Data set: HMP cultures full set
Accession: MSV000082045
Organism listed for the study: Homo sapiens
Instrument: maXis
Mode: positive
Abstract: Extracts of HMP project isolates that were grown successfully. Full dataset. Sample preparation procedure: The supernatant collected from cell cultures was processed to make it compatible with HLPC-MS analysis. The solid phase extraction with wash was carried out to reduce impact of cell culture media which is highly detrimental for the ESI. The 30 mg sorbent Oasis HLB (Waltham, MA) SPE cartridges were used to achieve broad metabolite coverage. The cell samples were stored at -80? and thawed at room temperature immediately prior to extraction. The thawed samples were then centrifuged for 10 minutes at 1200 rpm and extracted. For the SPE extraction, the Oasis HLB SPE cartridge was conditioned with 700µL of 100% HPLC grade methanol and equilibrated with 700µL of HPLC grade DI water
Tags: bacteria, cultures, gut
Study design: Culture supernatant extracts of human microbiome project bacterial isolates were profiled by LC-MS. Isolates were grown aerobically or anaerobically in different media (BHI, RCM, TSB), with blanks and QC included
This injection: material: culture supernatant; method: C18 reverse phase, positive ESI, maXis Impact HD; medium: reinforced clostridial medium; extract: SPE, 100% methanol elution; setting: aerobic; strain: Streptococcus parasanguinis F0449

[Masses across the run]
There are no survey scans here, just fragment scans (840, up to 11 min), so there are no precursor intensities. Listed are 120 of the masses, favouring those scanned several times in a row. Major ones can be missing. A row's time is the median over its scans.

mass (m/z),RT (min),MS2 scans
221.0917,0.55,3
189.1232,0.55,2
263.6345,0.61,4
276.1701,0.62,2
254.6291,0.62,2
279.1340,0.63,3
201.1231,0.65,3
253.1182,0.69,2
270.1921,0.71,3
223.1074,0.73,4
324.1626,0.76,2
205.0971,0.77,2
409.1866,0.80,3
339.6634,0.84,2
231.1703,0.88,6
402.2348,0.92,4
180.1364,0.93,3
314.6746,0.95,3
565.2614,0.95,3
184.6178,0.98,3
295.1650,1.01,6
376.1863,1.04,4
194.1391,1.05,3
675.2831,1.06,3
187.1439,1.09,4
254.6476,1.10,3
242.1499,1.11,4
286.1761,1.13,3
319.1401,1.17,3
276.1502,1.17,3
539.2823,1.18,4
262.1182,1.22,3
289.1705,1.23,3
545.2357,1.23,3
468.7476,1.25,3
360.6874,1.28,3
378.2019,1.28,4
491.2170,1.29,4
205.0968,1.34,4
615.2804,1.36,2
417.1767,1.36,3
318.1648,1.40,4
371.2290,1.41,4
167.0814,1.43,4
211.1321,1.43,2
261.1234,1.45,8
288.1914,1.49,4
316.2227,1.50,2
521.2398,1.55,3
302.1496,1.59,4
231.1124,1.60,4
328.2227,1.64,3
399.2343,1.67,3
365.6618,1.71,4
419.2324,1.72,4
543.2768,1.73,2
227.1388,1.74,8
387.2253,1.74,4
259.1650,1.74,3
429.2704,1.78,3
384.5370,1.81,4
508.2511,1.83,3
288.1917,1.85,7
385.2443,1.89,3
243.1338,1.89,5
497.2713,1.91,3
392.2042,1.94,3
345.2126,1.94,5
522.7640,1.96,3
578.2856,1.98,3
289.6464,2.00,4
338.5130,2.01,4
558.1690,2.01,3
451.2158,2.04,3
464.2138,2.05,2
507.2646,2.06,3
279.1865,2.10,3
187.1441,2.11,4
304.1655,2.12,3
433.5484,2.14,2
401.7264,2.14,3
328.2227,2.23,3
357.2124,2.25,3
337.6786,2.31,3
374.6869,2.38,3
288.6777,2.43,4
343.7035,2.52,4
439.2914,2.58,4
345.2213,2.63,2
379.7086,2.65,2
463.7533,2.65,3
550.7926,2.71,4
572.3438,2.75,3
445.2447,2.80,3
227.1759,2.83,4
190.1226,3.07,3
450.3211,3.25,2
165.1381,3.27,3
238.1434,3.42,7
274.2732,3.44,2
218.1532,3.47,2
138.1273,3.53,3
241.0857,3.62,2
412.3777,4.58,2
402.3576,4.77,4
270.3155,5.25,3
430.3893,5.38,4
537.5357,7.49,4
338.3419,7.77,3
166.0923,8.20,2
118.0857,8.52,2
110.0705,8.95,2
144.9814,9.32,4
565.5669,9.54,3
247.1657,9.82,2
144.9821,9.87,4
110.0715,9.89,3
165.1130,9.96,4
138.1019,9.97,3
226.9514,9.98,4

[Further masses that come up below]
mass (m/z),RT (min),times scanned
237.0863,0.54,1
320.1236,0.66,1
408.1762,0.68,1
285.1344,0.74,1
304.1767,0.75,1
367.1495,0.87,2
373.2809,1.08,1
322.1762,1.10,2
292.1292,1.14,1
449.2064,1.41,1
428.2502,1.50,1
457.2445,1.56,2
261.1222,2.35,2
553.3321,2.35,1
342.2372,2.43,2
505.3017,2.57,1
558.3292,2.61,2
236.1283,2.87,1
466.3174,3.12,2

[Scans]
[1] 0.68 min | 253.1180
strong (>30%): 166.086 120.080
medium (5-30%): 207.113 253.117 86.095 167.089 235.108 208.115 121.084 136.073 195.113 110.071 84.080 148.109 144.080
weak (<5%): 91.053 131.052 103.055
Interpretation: Tentative: Ser-phe (C12H16N2O4, [M+H]+), NC(CO)C(=O)NC(Cc1ccccc1)C(=O)O, or a close isomer. Compound class: Organic acids and derivatives > Carboxylic acids and derivatives.
Peak assignments: 253.117 = C12H17N2O4+ (precursor); 235.108 = C12H15N2O3+ loss of H2O; 207.113 = C11H15N2O2+ loss of CH2O2; 195.113 = C10H15N2O2+ loss of C2H2O2; 166.086 = C9H12NO2+ loss of C3H5NO2; 144.080 = C10H10N+ loss of C2H7NO4; 86.095 = C5H12N+ loss of C7H5NO4; 84.080 = C5H10N+ loss of C7H7NO4

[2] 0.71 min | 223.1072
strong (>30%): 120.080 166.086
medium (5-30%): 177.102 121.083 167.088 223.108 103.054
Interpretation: Glycyl-L-phenylalanine, C11H14N2O3, [M+H]+, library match (level 2). SMILES NCC(=O)NC(Cc1ccccc1)C(=O)O. Belongs to Organic acids and derivatives / Carboxylic acids and derivatives.
Peak assignments: 223.108 = C11H15N2O3+ (precursor); 177.102 = C10H13N2O+ loss of CH2O2; 166.086 = C9H12NO2+ loss of C2H3NO; 103.054 = C8H7+ loss of C3H8N2O3

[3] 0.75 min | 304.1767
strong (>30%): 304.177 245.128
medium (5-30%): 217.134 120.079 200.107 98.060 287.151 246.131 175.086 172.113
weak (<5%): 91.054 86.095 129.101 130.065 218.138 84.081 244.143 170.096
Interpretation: [M+H]+ of C15H21N5O2; probably N=C(N)NCCCC1NC(=O)C(Cc2ccccc2)NC1=O or a near isomer. Confidence 0.74. Likely class: Carboxylic acids and derivatives.
Peak assignments: 304.177 = C15H22N5O2+ (precursor); 287.151 = C15H19N4O2+ loss of NH3; 245.128 = C14H17N2O2+ loss of CH5N3; 217.134 = C13H17N2O+ loss of C2H5N3O; 200.107 = C13H14NO+ loss of C2H8N4O; 175.086 = C10H11N2O+ loss of C5H11N3O; 130.065 = C9H8N+ loss of C6H14N4O2; 129.101 = C6H13N2O+ loss of C9H9N3O; 98.060 = C5H8NO+; 91.054 = C7H7+; 86.095 = C5H12N+

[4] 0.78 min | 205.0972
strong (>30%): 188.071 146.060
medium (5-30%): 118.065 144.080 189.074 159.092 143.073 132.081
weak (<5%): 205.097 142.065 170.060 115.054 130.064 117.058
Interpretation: Tryptophan, C11H12N2O2, [M+H]+, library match (level 2). SMILES NC(Cc1c[nH]c2ccccc12)C(=O)O Ambiguous: O=C(O)CNCc1c[nH]c2ccccc12 fits too. Compound class: Organoheterocyclic compounds / Indoles and derivatives.
Peak assignments: 205.097 = C11H13N2O2+ (precursor); 188.071 = C11H10NO2+ loss of NH3; 170.060 = C11H8NO+ loss of H2O + NH3; 159.092 = C10H11N2+ loss of CH2O2; 146.060 = C9H8NO+ loss of C2H5NO; 144.080 = C10H10N+ loss of CH3NO2; 142.065 = C10H8N+ loss of CH5NO2; 132.081 = C9H10N+ loss of C2H3NO2; 130.064 = C9H8N+ loss of C2H5NO2; 118.065 = C8H8N+ loss of C3H5NO2; 115.054 = C9H7+ loss of C2H6N2O2

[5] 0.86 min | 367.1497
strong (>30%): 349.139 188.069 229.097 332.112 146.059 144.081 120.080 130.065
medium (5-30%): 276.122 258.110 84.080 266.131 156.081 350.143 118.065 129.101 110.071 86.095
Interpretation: [M+H]+ of C17H22N2O7; probably 1-beta-D-Glucopyranosyl-L-tryptophan, NC(Cc1cn(C2OC(CO)C(O)C(O)C2O)c2ccccc12)C(=O)O or a near isomer. Confidence 0.79.
Peak assignments: 349.139 = C17H21N2O6+ loss of H2O; 332.112 = C17H18NO6+ loss of H2O + NH3; 276.122 = C15H18NO4+ loss of C2H5NO3; 258.110 = C15H16NO3+ loss of C2H7NO4; 229.097 = C13H13N2O2+ loss of C4H10O5; 188.069 = C11H10NO2+ loss of C6H13NO5; 156.081 = C11H10N+; 146.059 = C9H8NO+; 144.081 = C10H10N+; 130.065 = C9H8N+; 129.101 = C6H13N2O+; 118.065 = C8H8N+; 84.080 = C5H10N+

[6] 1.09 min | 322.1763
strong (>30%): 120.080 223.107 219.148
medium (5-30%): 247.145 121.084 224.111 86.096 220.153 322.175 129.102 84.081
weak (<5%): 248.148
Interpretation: [M+H]+ of C16H23N3O4; probably Val-Phe-Gly, CC(C)C(N)C(=O)NC(Cc1ccccc1)C(=O)NCC(=O)O or a near isomer. Confidence 0.78. Likely class: Polypeptides.
Peak assignments: 322.175 = C16H24N3O4+ (precursor); 223.107 = C11H15N2O3+ loss of C5H9NO; 219.148 = C13H19N2O+ loss of C3H5NO3; 129.102 = C6H13N2O+ loss of C10H11NO3; 86.096 = C5H12N+; 84.081 = C5H10N+

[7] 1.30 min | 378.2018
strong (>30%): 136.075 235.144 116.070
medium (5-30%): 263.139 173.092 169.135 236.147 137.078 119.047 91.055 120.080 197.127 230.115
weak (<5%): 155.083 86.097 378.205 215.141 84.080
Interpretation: [M+H]+ of C19H27N3O5; a weak lead is Tyr-Val-Pro, CC(C)C(NC(=O)C(N)Cc1ccc(O)cc1)C(=O)N1CCCC1C(=O)O or something close to it. Confidence 0.69. Likely class: Carboxylic acids and derivatives.
Peak assignments: 378.205 = C19H28N3O5+ (precursor); 263.139 = C14H19N2O3+ loss of C5H9NO2; 235.144 = C13H19N2O2+ loss of C6H9NO3; 197.127 = C10H17N2O2+ loss of C9H11NO3; 173.092 = C7H13N2O3+; 136.075 = C8H10NO+; 116.070 = C5H10NO2+; 91.055 = C7H7+; 86.097 = C5H12N+

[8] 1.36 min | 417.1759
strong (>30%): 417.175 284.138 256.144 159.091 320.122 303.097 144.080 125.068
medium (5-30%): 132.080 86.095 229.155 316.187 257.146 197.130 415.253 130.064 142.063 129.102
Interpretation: [M+H]+ of C20H24N4O6; probably O=C(O)CC(NC(=O)C(Cc1c[nH]c2ccccc12)NC(=O)C1CCCN1)C(=O)O or a near isomer. Confidence 0.77.
Peak assignments: 417.175 = C20H25N4O6+ (precursor); 320.122 = C15H18N3O5+ loss of C5H7NO; 316.187 = C17H24N4O2+•; 303.097 = C15H15N2O5+ loss of C5H10N2O; 284.138 = C16H18N3O2+ loss of C4H7NO4; 256.144 = C15H18N3O+ loss of C5H7NO5; 159.091 = C10H11N2+; 144.080 = C10H10N+; 132.080 = C9H10N+; 130.064 = C9H8N+; 129.102 = C6H13N2O+; 86.095 = C5H12N+

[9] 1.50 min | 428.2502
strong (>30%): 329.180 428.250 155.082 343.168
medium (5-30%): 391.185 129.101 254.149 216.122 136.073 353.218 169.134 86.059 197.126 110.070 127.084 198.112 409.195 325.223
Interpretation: [M+H]+ of C19H33N5O6; probably CC(C)C(N)C(=O)N1CCCC1C(=O)NCC(=O)NC(C(=O)NCC(=O)O)C(C)C or a near isomer. Confidence 0.71. Likely class: Polypeptides.
Peak assignments: 428.250 = C19H34N5O6+ (precursor); 329.180 = C14H25N4O5+ loss of C5H9NO; 254.149 = C12H20N3O3+ loss of C7H14N2O3; 198.112 = C10H16NO3+; 197.126 = C8H15N5O+•; 169.134 = C9H17N2O+; 129.101 = C6H13N2O+; 110.070 = C5H8N3+; 86.059 = C4H8NO+

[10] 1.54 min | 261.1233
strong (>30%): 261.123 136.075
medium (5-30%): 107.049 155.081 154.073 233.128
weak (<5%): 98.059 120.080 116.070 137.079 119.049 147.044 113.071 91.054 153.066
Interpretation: Level 3: C14H16N2O3 | [M+H]+ | cyclo(tyrosyl-prolyl) or isomer | C1(Cc2ccc(O)cc2)N=C(O)C2CCCN2C1=O. Belongs to Carboxylic acids and derivatives.
Peak assignments: 261.123 = C14H17N2O3+ (precursor); 233.128 = C13H17N2O2+ loss of CO; 155.081 = C7H11N2O2+ loss of C7H6O; 154.073 = C7H10N2O2+•; 153.066 = C7H9N2O2+ loss of C7H8O; 147.044 = C9H7O2+ loss of C5H10N2O; 136.075 = C8H10NO+ loss of C6H7NO2; 119.049 = C8H7O+ loss of C6H10N2O2; 113.071 = C5H9N2O+ loss of C9H8O2; 107.049 = C7H7O+ loss of C7H10N2O2; 98.059 = C5H8NO+ loss of C9H9NO2; 91.054 = C7H7+ loss of C7H10N2O3

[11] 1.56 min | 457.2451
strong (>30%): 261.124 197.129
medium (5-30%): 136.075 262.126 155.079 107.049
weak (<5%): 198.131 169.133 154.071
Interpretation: [M+H]+ of C24H32N4O5; a weak lead is Mabetailiamide, CC(C)C1NC(=O)C2CCCN2C(=O)C(Cc2ccc(O)cc2)NC(=O)C2CCCN2C1=O or something close to it. Confidence 0.59. Likely class: Carboxylic acids and derivatives.
Peak assignments: 261.124 = C14H17N2O3+ loss of C10H16N2O2; 136.075 = C8H10NO+; 107.049 = C7H7O+

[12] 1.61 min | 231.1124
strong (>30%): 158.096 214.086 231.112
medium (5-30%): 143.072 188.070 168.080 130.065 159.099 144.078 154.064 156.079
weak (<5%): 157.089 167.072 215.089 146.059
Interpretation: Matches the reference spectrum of Tetrahydroharman-3-carboxylic acid. Formula C13H14N2O2, ion [M+H]+, structure CC1NC(C(=O)O)Cc2c1[nH]c1ccccc21. (Alkaloids and derivatives > Harmala alkaloids).
Peak assignments: 231.112 = C13H15N2O2+ (precursor); 214.086 = C13H12NO2+ loss of NH3; 188.070 = C11H10NO2+ loss of C2H5N; 168.080 = C12H10N+ loss of CH5NO2; 158.096 = C11H12N+ loss of C2H3NO2; 156.079 = C11H10N+ loss of C2H5NO2; 154.064 = C11H8N+ loss of C2H7NO2; 146.059 = C9H8NO+ loss of C4H7NO; 143.072 = C10H9N+•; 130.065 = C9H8N+ indolylmethyl (quinolinium)

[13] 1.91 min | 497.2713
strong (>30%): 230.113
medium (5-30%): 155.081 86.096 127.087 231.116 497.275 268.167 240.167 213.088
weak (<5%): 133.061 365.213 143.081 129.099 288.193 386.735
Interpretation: [M+H]+ of C22H36N6O7; a weak lead is CCC(C)C(NC(=O)C1CCCN1C(=O)CN)C(=O)N1CCCC1C(=O)NC(CC(N)=O)C(=O)O or something close to it. Confidence 0.52. Likely class: Polypeptides.
Peak assignments: 497.275 = C22H37N6O7+ (precursor); 365.213 = C13H29N6O6+ loss of C9H8O; 268.167 = C18H22NO+; 230.113 = C9H16N3O4+; 213.088 = C10H9N6+; 155.081 = C7H11N2O2+; 143.081 = C6H11N2O2+; 133.061 = C4H9N2O3+; 127.087 = C6H11N2O+; 86.096 = C5H12N+

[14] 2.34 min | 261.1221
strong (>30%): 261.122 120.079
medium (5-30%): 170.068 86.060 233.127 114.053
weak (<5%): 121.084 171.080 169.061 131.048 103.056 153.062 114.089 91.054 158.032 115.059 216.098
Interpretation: C14H16N2O3, [M+H]+: cyclo(Phe-4-Hyp) or an isomer (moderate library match). c1cccc(CC2NC(=O)C3CC(O)CN3C2=O)c1. Compound class: Carboxylic acids and derivatives.
Peak assignments: 261.122 = C14H17N2O3+ (precursor); 233.127 = C13H17N2O2+ loss of CO; 170.068 = C7H10N2O3+•; 131.048 = C9H7O+ loss of C5H10N2O2

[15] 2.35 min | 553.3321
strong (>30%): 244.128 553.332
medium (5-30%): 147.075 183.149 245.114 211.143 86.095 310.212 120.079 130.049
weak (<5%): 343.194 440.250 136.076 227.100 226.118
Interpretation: [M+H]+ of C26H44N6O7; a weak lead is CC(C)CC(N)C(=O)N1CCCC1C(=O)NC(C(=O)N1CCCC1C(=O)NC(CCC(N)=O)C(=O)O)C(C)C or something close to it. Confidence 0.57.
Peak assignments: 553.332 = C26H45N6O7+ (precursor); 343.194 = C15H27N4O5+; 310.212 = C16H28N3O3+; 245.114 = C11H13N6O+; 244.128 = C10H18N3O4+; 211.143 = C11H19N2O2+; 183.149 = C10H19N2O+; 147.075 = C5H11N2O3+; 136.076 = C8H10NO+; 130.049 = C5H8NO3+; 86.095 = C5H12N+

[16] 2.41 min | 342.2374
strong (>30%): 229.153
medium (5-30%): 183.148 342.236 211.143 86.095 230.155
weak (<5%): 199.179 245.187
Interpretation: Level 2: diprotin A | C17H31N3O4 | [M+H]+ | CCC(C)C(N)C(=O)N1CCCC1C(=O)NC(C(=O)O)C(C)CC Stereochemistry is not determined. (Organic acids and derivatives / Carboxylic acids and derivatives).
Peak assignments: 342.236 = C17H32N3O4+ (precursor); 229.153 = C11H21N2O3+ loss of C6H11NO; 211.143 = C11H19N2O2+ loss of C6H13NO2; 183.148 = C10H19N2O+ loss of C7H13NO3; 86.095 = C5H12N+

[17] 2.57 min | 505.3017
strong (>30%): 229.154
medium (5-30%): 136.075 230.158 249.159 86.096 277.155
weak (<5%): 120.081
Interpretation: [M+H]+ of C26H40N4O6; a weak lead is CCC(C)C(NC(=O)C1CCCN1C(=O)C(NC(=O)C(N)Cc1ccc(O)cc1)C(C)CC)C(=O)O or something close to it. Confidence 0.53. Likely class: Polypeptides.
Peak assignments: 277.155 = C15H21N2O3+; 249.159 = C14H21N2O2+; 229.154 = C11H21N2O3+; 136.075 = C8H10NO+; 86.096 = C5H12N+
Structure candidates for C26H40N4O6 [M+H]+, most likely first: CCC(C)C(NC(=O)C1CCCN1C(=O)C(NC(=O)C(N)Cc1ccc(O)cc1)C(C)CC)C(=O)O (0.38); CCC(C)C(NC(=O)C1CCCN1C(=O)C(CC(C)C)NC(=O)C(N)Cc1ccc(O)cc1)C(=O)O (in silico) (0.03); CCC(C)C(NC(=O)C(N)Cc1ccc(O)cc1)C(=O)N1CCCC1C(=O)NC(CC(C)C)C(=O)O (in silico) (0.03); other (0.56)

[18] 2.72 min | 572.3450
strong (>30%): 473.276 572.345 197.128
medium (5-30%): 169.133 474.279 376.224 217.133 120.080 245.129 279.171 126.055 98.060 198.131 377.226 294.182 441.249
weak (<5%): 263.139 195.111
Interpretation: [M+H]+ of C30H45N5O6; a weak lead is CC(C)CC(NC(=O)C(Cc1ccccc1)NC(=O)C1CCCN1C(=O)C1CCCN1C(=O)C(N)C(C)C)C(=O)O or something close to it. Confidence 0.56. Likely class: Polypeptides.
Peak assignments: 572.345 = C30H46N5O6+ (precursor); 441.249 = C24H33N4O4+ loss of C6H13NO2; 279.171 = C15H23N2O3+; 245.129 = C14H17N2O2+; 217.133 = C13H17N2O+; 197.128 = C10H17N2O2+; 169.133 = C9H17N2O+; 126.055 = C6H8NO2+; 98.060 = C5H8NO+

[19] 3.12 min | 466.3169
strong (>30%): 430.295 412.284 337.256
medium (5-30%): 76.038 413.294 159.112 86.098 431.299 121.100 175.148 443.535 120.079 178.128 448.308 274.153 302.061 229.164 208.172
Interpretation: [M+H]+ of C26H43NO6; probably glycohyocholic acid, CC(CCC(=O)NCC(=O)O)C1CCC2C3C(O)C(O)C4CC(O)CCC4(C)C3CCC12C or a near isomer. Confidence 0.73. Likely class: Steroids and steroid derivatives.
Peak assignments: 430.295 = C26H40NO4+ loss of 2 H2O; 412.284 = C26H38NO3+ loss of 3 H2O; 337.256 = C17H37O6+ loss of C9H7N; 175.148 = C13H19+; 76.038 = C2H6NO2+
Structure candidates for C26H43NO6 [M+H]+, most likely first: glycohyocholic acid, CC(CCC(=O)NCC(=O)O)C1CCC2C3C(O)C(O)C4CC(O)CCC4(C)C3CCC12C (0.13); CC(CCC(=O)NCC(=O)O)C1CCC2C3(O)CCC4CC(O)CCC4(C)C3CC(O)C12C (0.09); other (0.78)

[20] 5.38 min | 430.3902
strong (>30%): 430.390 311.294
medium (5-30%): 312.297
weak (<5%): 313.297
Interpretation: [M]+ of C25H52NO4; a weak lead is bis(2-hydroxyethyl)-methyl-(2-octadecanoyloxyethyl)azanium, CCCCCCCCCCCCCCCCCC(=O)OCC[N+](C)(CCO)CCO or something close to it. Confidence 0.62.
Peak assignments: 430.390 = C25H52NO4+ (precursor); 311.294 = C20H39O2+ loss of C5H13NO2

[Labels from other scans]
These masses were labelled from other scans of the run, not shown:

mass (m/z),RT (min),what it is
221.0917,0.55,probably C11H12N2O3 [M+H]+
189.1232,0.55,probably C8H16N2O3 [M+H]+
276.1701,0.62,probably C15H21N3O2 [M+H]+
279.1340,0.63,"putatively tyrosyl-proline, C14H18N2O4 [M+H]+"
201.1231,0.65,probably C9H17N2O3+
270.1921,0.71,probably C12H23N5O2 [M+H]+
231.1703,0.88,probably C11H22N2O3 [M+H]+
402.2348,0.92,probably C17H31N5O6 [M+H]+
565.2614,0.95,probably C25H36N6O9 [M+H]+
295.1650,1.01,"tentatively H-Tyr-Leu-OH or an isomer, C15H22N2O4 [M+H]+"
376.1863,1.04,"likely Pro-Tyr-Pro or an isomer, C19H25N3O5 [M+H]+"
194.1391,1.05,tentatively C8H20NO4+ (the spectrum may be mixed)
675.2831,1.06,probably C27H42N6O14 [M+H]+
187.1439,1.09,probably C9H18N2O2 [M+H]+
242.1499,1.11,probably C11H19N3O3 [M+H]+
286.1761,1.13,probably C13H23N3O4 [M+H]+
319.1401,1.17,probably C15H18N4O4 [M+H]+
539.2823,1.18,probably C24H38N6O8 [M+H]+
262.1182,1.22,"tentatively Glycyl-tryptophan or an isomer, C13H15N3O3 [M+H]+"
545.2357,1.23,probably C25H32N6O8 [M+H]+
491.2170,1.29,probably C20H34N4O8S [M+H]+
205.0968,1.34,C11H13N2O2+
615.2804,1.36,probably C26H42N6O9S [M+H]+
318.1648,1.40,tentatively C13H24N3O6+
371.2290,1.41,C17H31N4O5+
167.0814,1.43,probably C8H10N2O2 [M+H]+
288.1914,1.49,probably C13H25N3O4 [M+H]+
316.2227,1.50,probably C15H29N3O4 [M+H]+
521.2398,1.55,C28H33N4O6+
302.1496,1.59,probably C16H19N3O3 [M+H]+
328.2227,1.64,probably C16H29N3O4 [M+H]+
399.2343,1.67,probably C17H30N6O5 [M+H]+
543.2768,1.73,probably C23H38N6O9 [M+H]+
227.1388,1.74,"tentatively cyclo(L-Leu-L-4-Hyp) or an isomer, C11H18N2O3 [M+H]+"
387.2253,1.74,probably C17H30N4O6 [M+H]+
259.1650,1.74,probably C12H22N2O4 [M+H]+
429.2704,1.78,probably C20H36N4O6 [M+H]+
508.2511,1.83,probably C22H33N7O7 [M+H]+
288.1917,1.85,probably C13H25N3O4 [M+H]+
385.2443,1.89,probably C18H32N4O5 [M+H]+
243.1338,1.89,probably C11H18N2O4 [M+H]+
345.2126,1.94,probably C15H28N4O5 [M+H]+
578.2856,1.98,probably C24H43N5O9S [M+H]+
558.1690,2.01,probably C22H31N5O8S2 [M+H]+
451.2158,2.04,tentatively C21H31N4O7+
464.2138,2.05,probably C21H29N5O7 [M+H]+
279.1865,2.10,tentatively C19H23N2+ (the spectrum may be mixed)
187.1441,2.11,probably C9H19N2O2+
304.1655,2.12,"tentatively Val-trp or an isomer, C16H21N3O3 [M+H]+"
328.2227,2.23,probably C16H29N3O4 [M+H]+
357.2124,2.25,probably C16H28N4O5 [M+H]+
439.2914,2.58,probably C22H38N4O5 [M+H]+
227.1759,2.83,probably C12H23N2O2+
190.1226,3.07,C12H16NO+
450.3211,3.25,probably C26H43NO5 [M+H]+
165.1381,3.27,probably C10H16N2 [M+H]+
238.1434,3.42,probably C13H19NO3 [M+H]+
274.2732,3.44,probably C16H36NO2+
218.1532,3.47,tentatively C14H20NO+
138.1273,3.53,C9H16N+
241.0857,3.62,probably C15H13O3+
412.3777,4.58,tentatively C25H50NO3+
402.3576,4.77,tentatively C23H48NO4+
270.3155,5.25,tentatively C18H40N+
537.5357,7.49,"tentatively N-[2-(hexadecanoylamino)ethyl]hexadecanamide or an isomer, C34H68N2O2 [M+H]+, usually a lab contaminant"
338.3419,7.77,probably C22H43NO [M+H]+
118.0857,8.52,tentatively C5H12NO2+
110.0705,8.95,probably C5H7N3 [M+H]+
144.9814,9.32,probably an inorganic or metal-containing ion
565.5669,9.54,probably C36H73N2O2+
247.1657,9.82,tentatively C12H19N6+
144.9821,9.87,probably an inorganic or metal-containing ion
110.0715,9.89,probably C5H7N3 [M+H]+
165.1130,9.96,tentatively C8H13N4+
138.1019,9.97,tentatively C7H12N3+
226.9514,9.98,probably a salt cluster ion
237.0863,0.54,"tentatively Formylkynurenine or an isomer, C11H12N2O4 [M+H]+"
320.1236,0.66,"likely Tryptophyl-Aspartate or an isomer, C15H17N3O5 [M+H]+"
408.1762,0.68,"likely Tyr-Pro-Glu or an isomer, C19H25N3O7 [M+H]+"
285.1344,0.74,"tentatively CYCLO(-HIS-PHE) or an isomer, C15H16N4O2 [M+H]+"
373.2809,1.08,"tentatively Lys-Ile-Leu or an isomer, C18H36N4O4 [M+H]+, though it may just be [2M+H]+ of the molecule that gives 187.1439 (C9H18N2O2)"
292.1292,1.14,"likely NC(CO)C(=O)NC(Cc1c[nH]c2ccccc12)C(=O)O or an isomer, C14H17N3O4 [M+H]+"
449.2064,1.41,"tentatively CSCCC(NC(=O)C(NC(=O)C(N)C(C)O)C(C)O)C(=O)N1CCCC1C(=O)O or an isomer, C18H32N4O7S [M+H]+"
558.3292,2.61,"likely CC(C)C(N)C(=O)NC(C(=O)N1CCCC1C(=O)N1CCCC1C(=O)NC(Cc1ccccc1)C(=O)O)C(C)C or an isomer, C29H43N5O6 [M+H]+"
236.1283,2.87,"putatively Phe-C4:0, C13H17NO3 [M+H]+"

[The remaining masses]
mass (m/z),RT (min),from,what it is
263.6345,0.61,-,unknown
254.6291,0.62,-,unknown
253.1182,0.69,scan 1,"tentatively Ser-phe or an isomer, C12H16N2O4 [M+H]+"
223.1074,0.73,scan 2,"putatively Glycyl-L-phenylalanine, C11H14N2O3 [M+H]+"
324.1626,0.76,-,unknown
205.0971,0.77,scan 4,"putatively Tryptophan or an isomer, C11H12N2O2 [M+H]+"
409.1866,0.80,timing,probably [2M+H]+ of the molecule that gives 205.0971 (putatively Tryptophan or an isomer)
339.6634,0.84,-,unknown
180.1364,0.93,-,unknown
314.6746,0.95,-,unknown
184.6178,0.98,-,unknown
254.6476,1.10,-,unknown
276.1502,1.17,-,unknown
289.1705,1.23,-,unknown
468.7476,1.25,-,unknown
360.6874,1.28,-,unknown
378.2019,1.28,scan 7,"tentatively Tyr-Val-Pro or an isomer, C19H27N3O5 [M+H]+"
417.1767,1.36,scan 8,"likely O=C(O)CC(NC(=O)C(Cc1c[nH]c2ccccc12)NC(=O)C1CCCN1)C(=O)O or an isomer, C20H24N4O6 [M+H]+"
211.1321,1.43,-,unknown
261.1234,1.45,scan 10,"tentatively cyclo(tyrosyl-prolyl) or an isomer, C14H16N2O3 [M+H]+"
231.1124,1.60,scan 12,"putatively Tetrahydroharman-3-carboxylic acid, C13H14N2O2 [M+H]+"
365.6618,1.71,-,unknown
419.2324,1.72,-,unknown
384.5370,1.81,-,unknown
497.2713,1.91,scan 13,"tentatively CCC(C)C(NC(=O)C1CCCN1C(=O)CN)C(=O)N1CCCC1C(=O)NC(CC(N)=O)C(=O)O or an isomer, C22H36N6O7 [M+H]+"
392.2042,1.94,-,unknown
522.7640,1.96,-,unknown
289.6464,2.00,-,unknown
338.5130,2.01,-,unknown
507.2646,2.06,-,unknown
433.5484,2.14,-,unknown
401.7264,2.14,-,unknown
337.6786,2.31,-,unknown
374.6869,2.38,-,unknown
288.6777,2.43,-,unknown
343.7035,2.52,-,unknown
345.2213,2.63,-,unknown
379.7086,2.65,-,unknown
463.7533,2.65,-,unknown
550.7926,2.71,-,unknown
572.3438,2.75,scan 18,"tentatively CC(C)CC(NC(=O)C(Cc1ccccc1)NC(=O)C1CCCN1C(=O)C1CCCN1C(=O)C(N)C(C)C)C(=O)O or an isomer, C30H45N5O6 [M+H]+"
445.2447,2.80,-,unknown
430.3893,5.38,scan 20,"tentatively bis(2-hydroxyethyl)-methyl-(2-octadecanoyloxyethyl)azanium or an isomer, C25H52NO4 [M]+, usually a lab contaminant"
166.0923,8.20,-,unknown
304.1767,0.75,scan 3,"likely N=C(N)NCCCC1NC(=O)C(Cc2ccccc2)NC1=O or an isomer, C15H21N5O2 [M+H]+"
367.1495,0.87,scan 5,"likely 1-beta-D-Glucopyranosyl-L-tryptophan or an isomer, C17H22N2O7 [M+H]+"
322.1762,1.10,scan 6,"likely Val-Phe-Gly or an isomer, C16H23N3O4 [M+H]+"
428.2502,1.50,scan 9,"likely CC(C)C(N)C(=O)N1CCCC1C(=O)NCC(=O)NC(C(=O)NCC(=O)O)C(C)C or an isomer, C19H33N5O6 [M+H]+"
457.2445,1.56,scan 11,"tentatively Mabetailiamide or an isomer, C24H32N4O5 [M+H]+"
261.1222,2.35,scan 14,"tentatively cyclo(Phe-4-Hyp) or an isomer, C14H16N2O3 [M+H]+"
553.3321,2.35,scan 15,"tentatively CC(C)CC(N)C(=O)N1CCCC1C(=O)NC(C(=O)N1CCCC1C(=O)NC(CCC(N)=O)C(=O)O)C(C)C or an isomer, C26H44N6O7 [M+H]+"
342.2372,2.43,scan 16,"putatively diprotin A or an isomer, C17H31N3O4 [M+H]+"
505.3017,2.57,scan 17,"tentatively CCC(C)C(NC(=O)C1CCCN1C(=O)C(NC(=O)C(N)Cc1ccc(O)cc1)C(C)CC)C(=O)O or an isomer, C26H40N4O6 [M+H]+"
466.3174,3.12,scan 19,"likely glycohyocholic acid or an isomer, C26H43NO6 [M+H]+"

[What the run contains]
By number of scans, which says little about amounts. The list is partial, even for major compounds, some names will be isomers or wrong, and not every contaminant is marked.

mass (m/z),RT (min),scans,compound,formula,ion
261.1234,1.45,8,tentatively cyclo(tyrosyl-prolyl) or an isomer,C14H16N2O3,[M+H]+
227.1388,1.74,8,tentatively cyclo(L-Leu-L-4-Hyp) or an isomer,C11H18N2O3,[M+H]+
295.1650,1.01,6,tentatively H-Tyr-Leu-OH or an isomer,C15H22N2O4,[M+H]+
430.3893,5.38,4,"tentatively bis(2-hydroxyethyl)-methyl-(2-octadecanoyloxyethyl)azanium or an isomer, usually a lab contaminant",C25H52NO4,[M]+
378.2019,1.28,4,tentatively Tyr-Val-Pro or an isomer,C19H27N3O5,[M+H]+
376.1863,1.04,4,likely Pro-Tyr-Pro or an isomer,C19H25N3O5,[M+H]+
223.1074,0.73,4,putatively Glycyl-L-phenylalanine,C11H14N2O3,[M+H]+
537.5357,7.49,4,"tentatively N-[2-(hexadecanoylamino)ethyl]hexadecanamide or an isomer, usually a lab contaminant",C34H68N2O2,[M+H]+
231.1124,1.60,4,putatively Tetrahydroharman-3-carboxylic acid,C13H14N2O2,[M+H]+
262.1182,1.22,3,tentatively Glycyl-tryptophan or an isomer,C13H15N3O3,[M+H]+
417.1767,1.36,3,likely O=C(O)CC(NC(=O)C(Cc1c[nH]c2ccccc12)NC(=O)C1CCCN1)C(=O)O or an isomer,C20H24N4O6,[M+H]+
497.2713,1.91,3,tentatively CCC(C)C(NC(=O)C1CCCN1C(=O)CN)C(=O)N1CCCC1C(=O)NC(CC(N)=O)C(=O)O or an isomer,C22H36N6O7,[M+H]+
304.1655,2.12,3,tentatively Val-trp or an isomer,C16H21N3O3,[M+H]+
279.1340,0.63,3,putatively tyrosyl-proline,C14H18N2O4,[M+H]+
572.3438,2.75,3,tentatively CC(C)CC(NC(=O)C(Cc1ccccc1)NC(=O)C1CCCN1C(=O)C1CCCN1C(=O)C(N)C(C)C)C(=O)O or an isomer,C30H45N5O6,[M+H]+
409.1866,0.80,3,putatively Tryptophan or an isomer,C11H12N2O2,probably [2M+H]+
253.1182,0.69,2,tentatively Ser-phe or an isomer,C12H16N2O4,[M+H]+
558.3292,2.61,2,likely CC(C)C(N)C(=O)NC(C(=O)N1CCCC1C(=O)N1CCCC1C(=O)NC(Cc1ccccc1)C(=O)O)C(C)C or an isomer,C29H43N5O6,[M+H]+
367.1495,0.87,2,likely 1-beta-D-Glucopyranosyl-L-tryptophan or an isomer,C17H22N2O7,[M+H]+
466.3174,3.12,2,likely glycohyocholic acid or an isomer,C26H43NO6,[M+H]+
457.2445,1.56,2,tentatively Mabetailiamide or an isomer,C24H32N4O5,[M+H]+
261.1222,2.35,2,tentatively cyclo(Phe-4-Hyp) or an isomer,C14H16N2O3,[M+H]+
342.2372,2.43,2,putatively diprotin A or an isomer,C17H31N3O4,[M+H]+
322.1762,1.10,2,likely Val-Phe-Gly or an isomer,C16H23N3O4,[M+H]+
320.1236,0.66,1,likely Tryptophyl-Aspartate or an isomer,C15H17N3O5,[M+H]+
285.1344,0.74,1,tentatively CYCLO(-HIS-PHE) or an isomer,C15H16N4O2,[M+H]+
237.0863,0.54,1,tentatively Formylkynurenine or an isomer,C11H12N2O4,[M+H]+
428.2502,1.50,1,likely CC(C)C(N)C(=O)N1CCCC1C(=O)NCC(=O)NC(C(=O)NCC(=O)O)C(C)C or an isomer,C19H33N5O6,[M+H]+
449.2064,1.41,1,tentatively CSCCC(NC(=O)C(NC(=O)C(N)C(C)O)C(C)O)C(=O)N1CCCC1C(=O)O or an isomer,C18H32N4O7S,[M+H]+
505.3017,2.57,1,tentatively CCC(C)C(NC(=O)C1CCCN1C(=O)C(NC(=O)C(N)Cc1ccc(O)cc1)C(C)CC)C(=O)O or an isomer,C26H40N4O6,[M+H]+
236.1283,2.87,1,putatively Phe-C4:0,C13H17NO3,[M+H]+
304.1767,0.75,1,likely N=C(N)NCCCC1NC(=O)C(Cc2ccccc2)NC1=O or an isomer,C15H21N5O2,[M+H]+
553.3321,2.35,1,tentatively CC(C)CC(N)C(=O)N1CCCC1C(=O)NC(C(=O)N1CCCC1C(=O)NC(CCC(N)=O)C(=O)O)C(C)C or an isomer,C26H44N6O7,[M+H]+
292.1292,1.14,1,likely NC(CO)C(=O)NC(Cc1c[nH]c2ccccc12)C(=O)O or an isomer,C14H17N3O4,[M+H]+
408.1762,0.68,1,likely Tyr-Pro-Glu or an isomer,C19H25N3O7,[M+H]+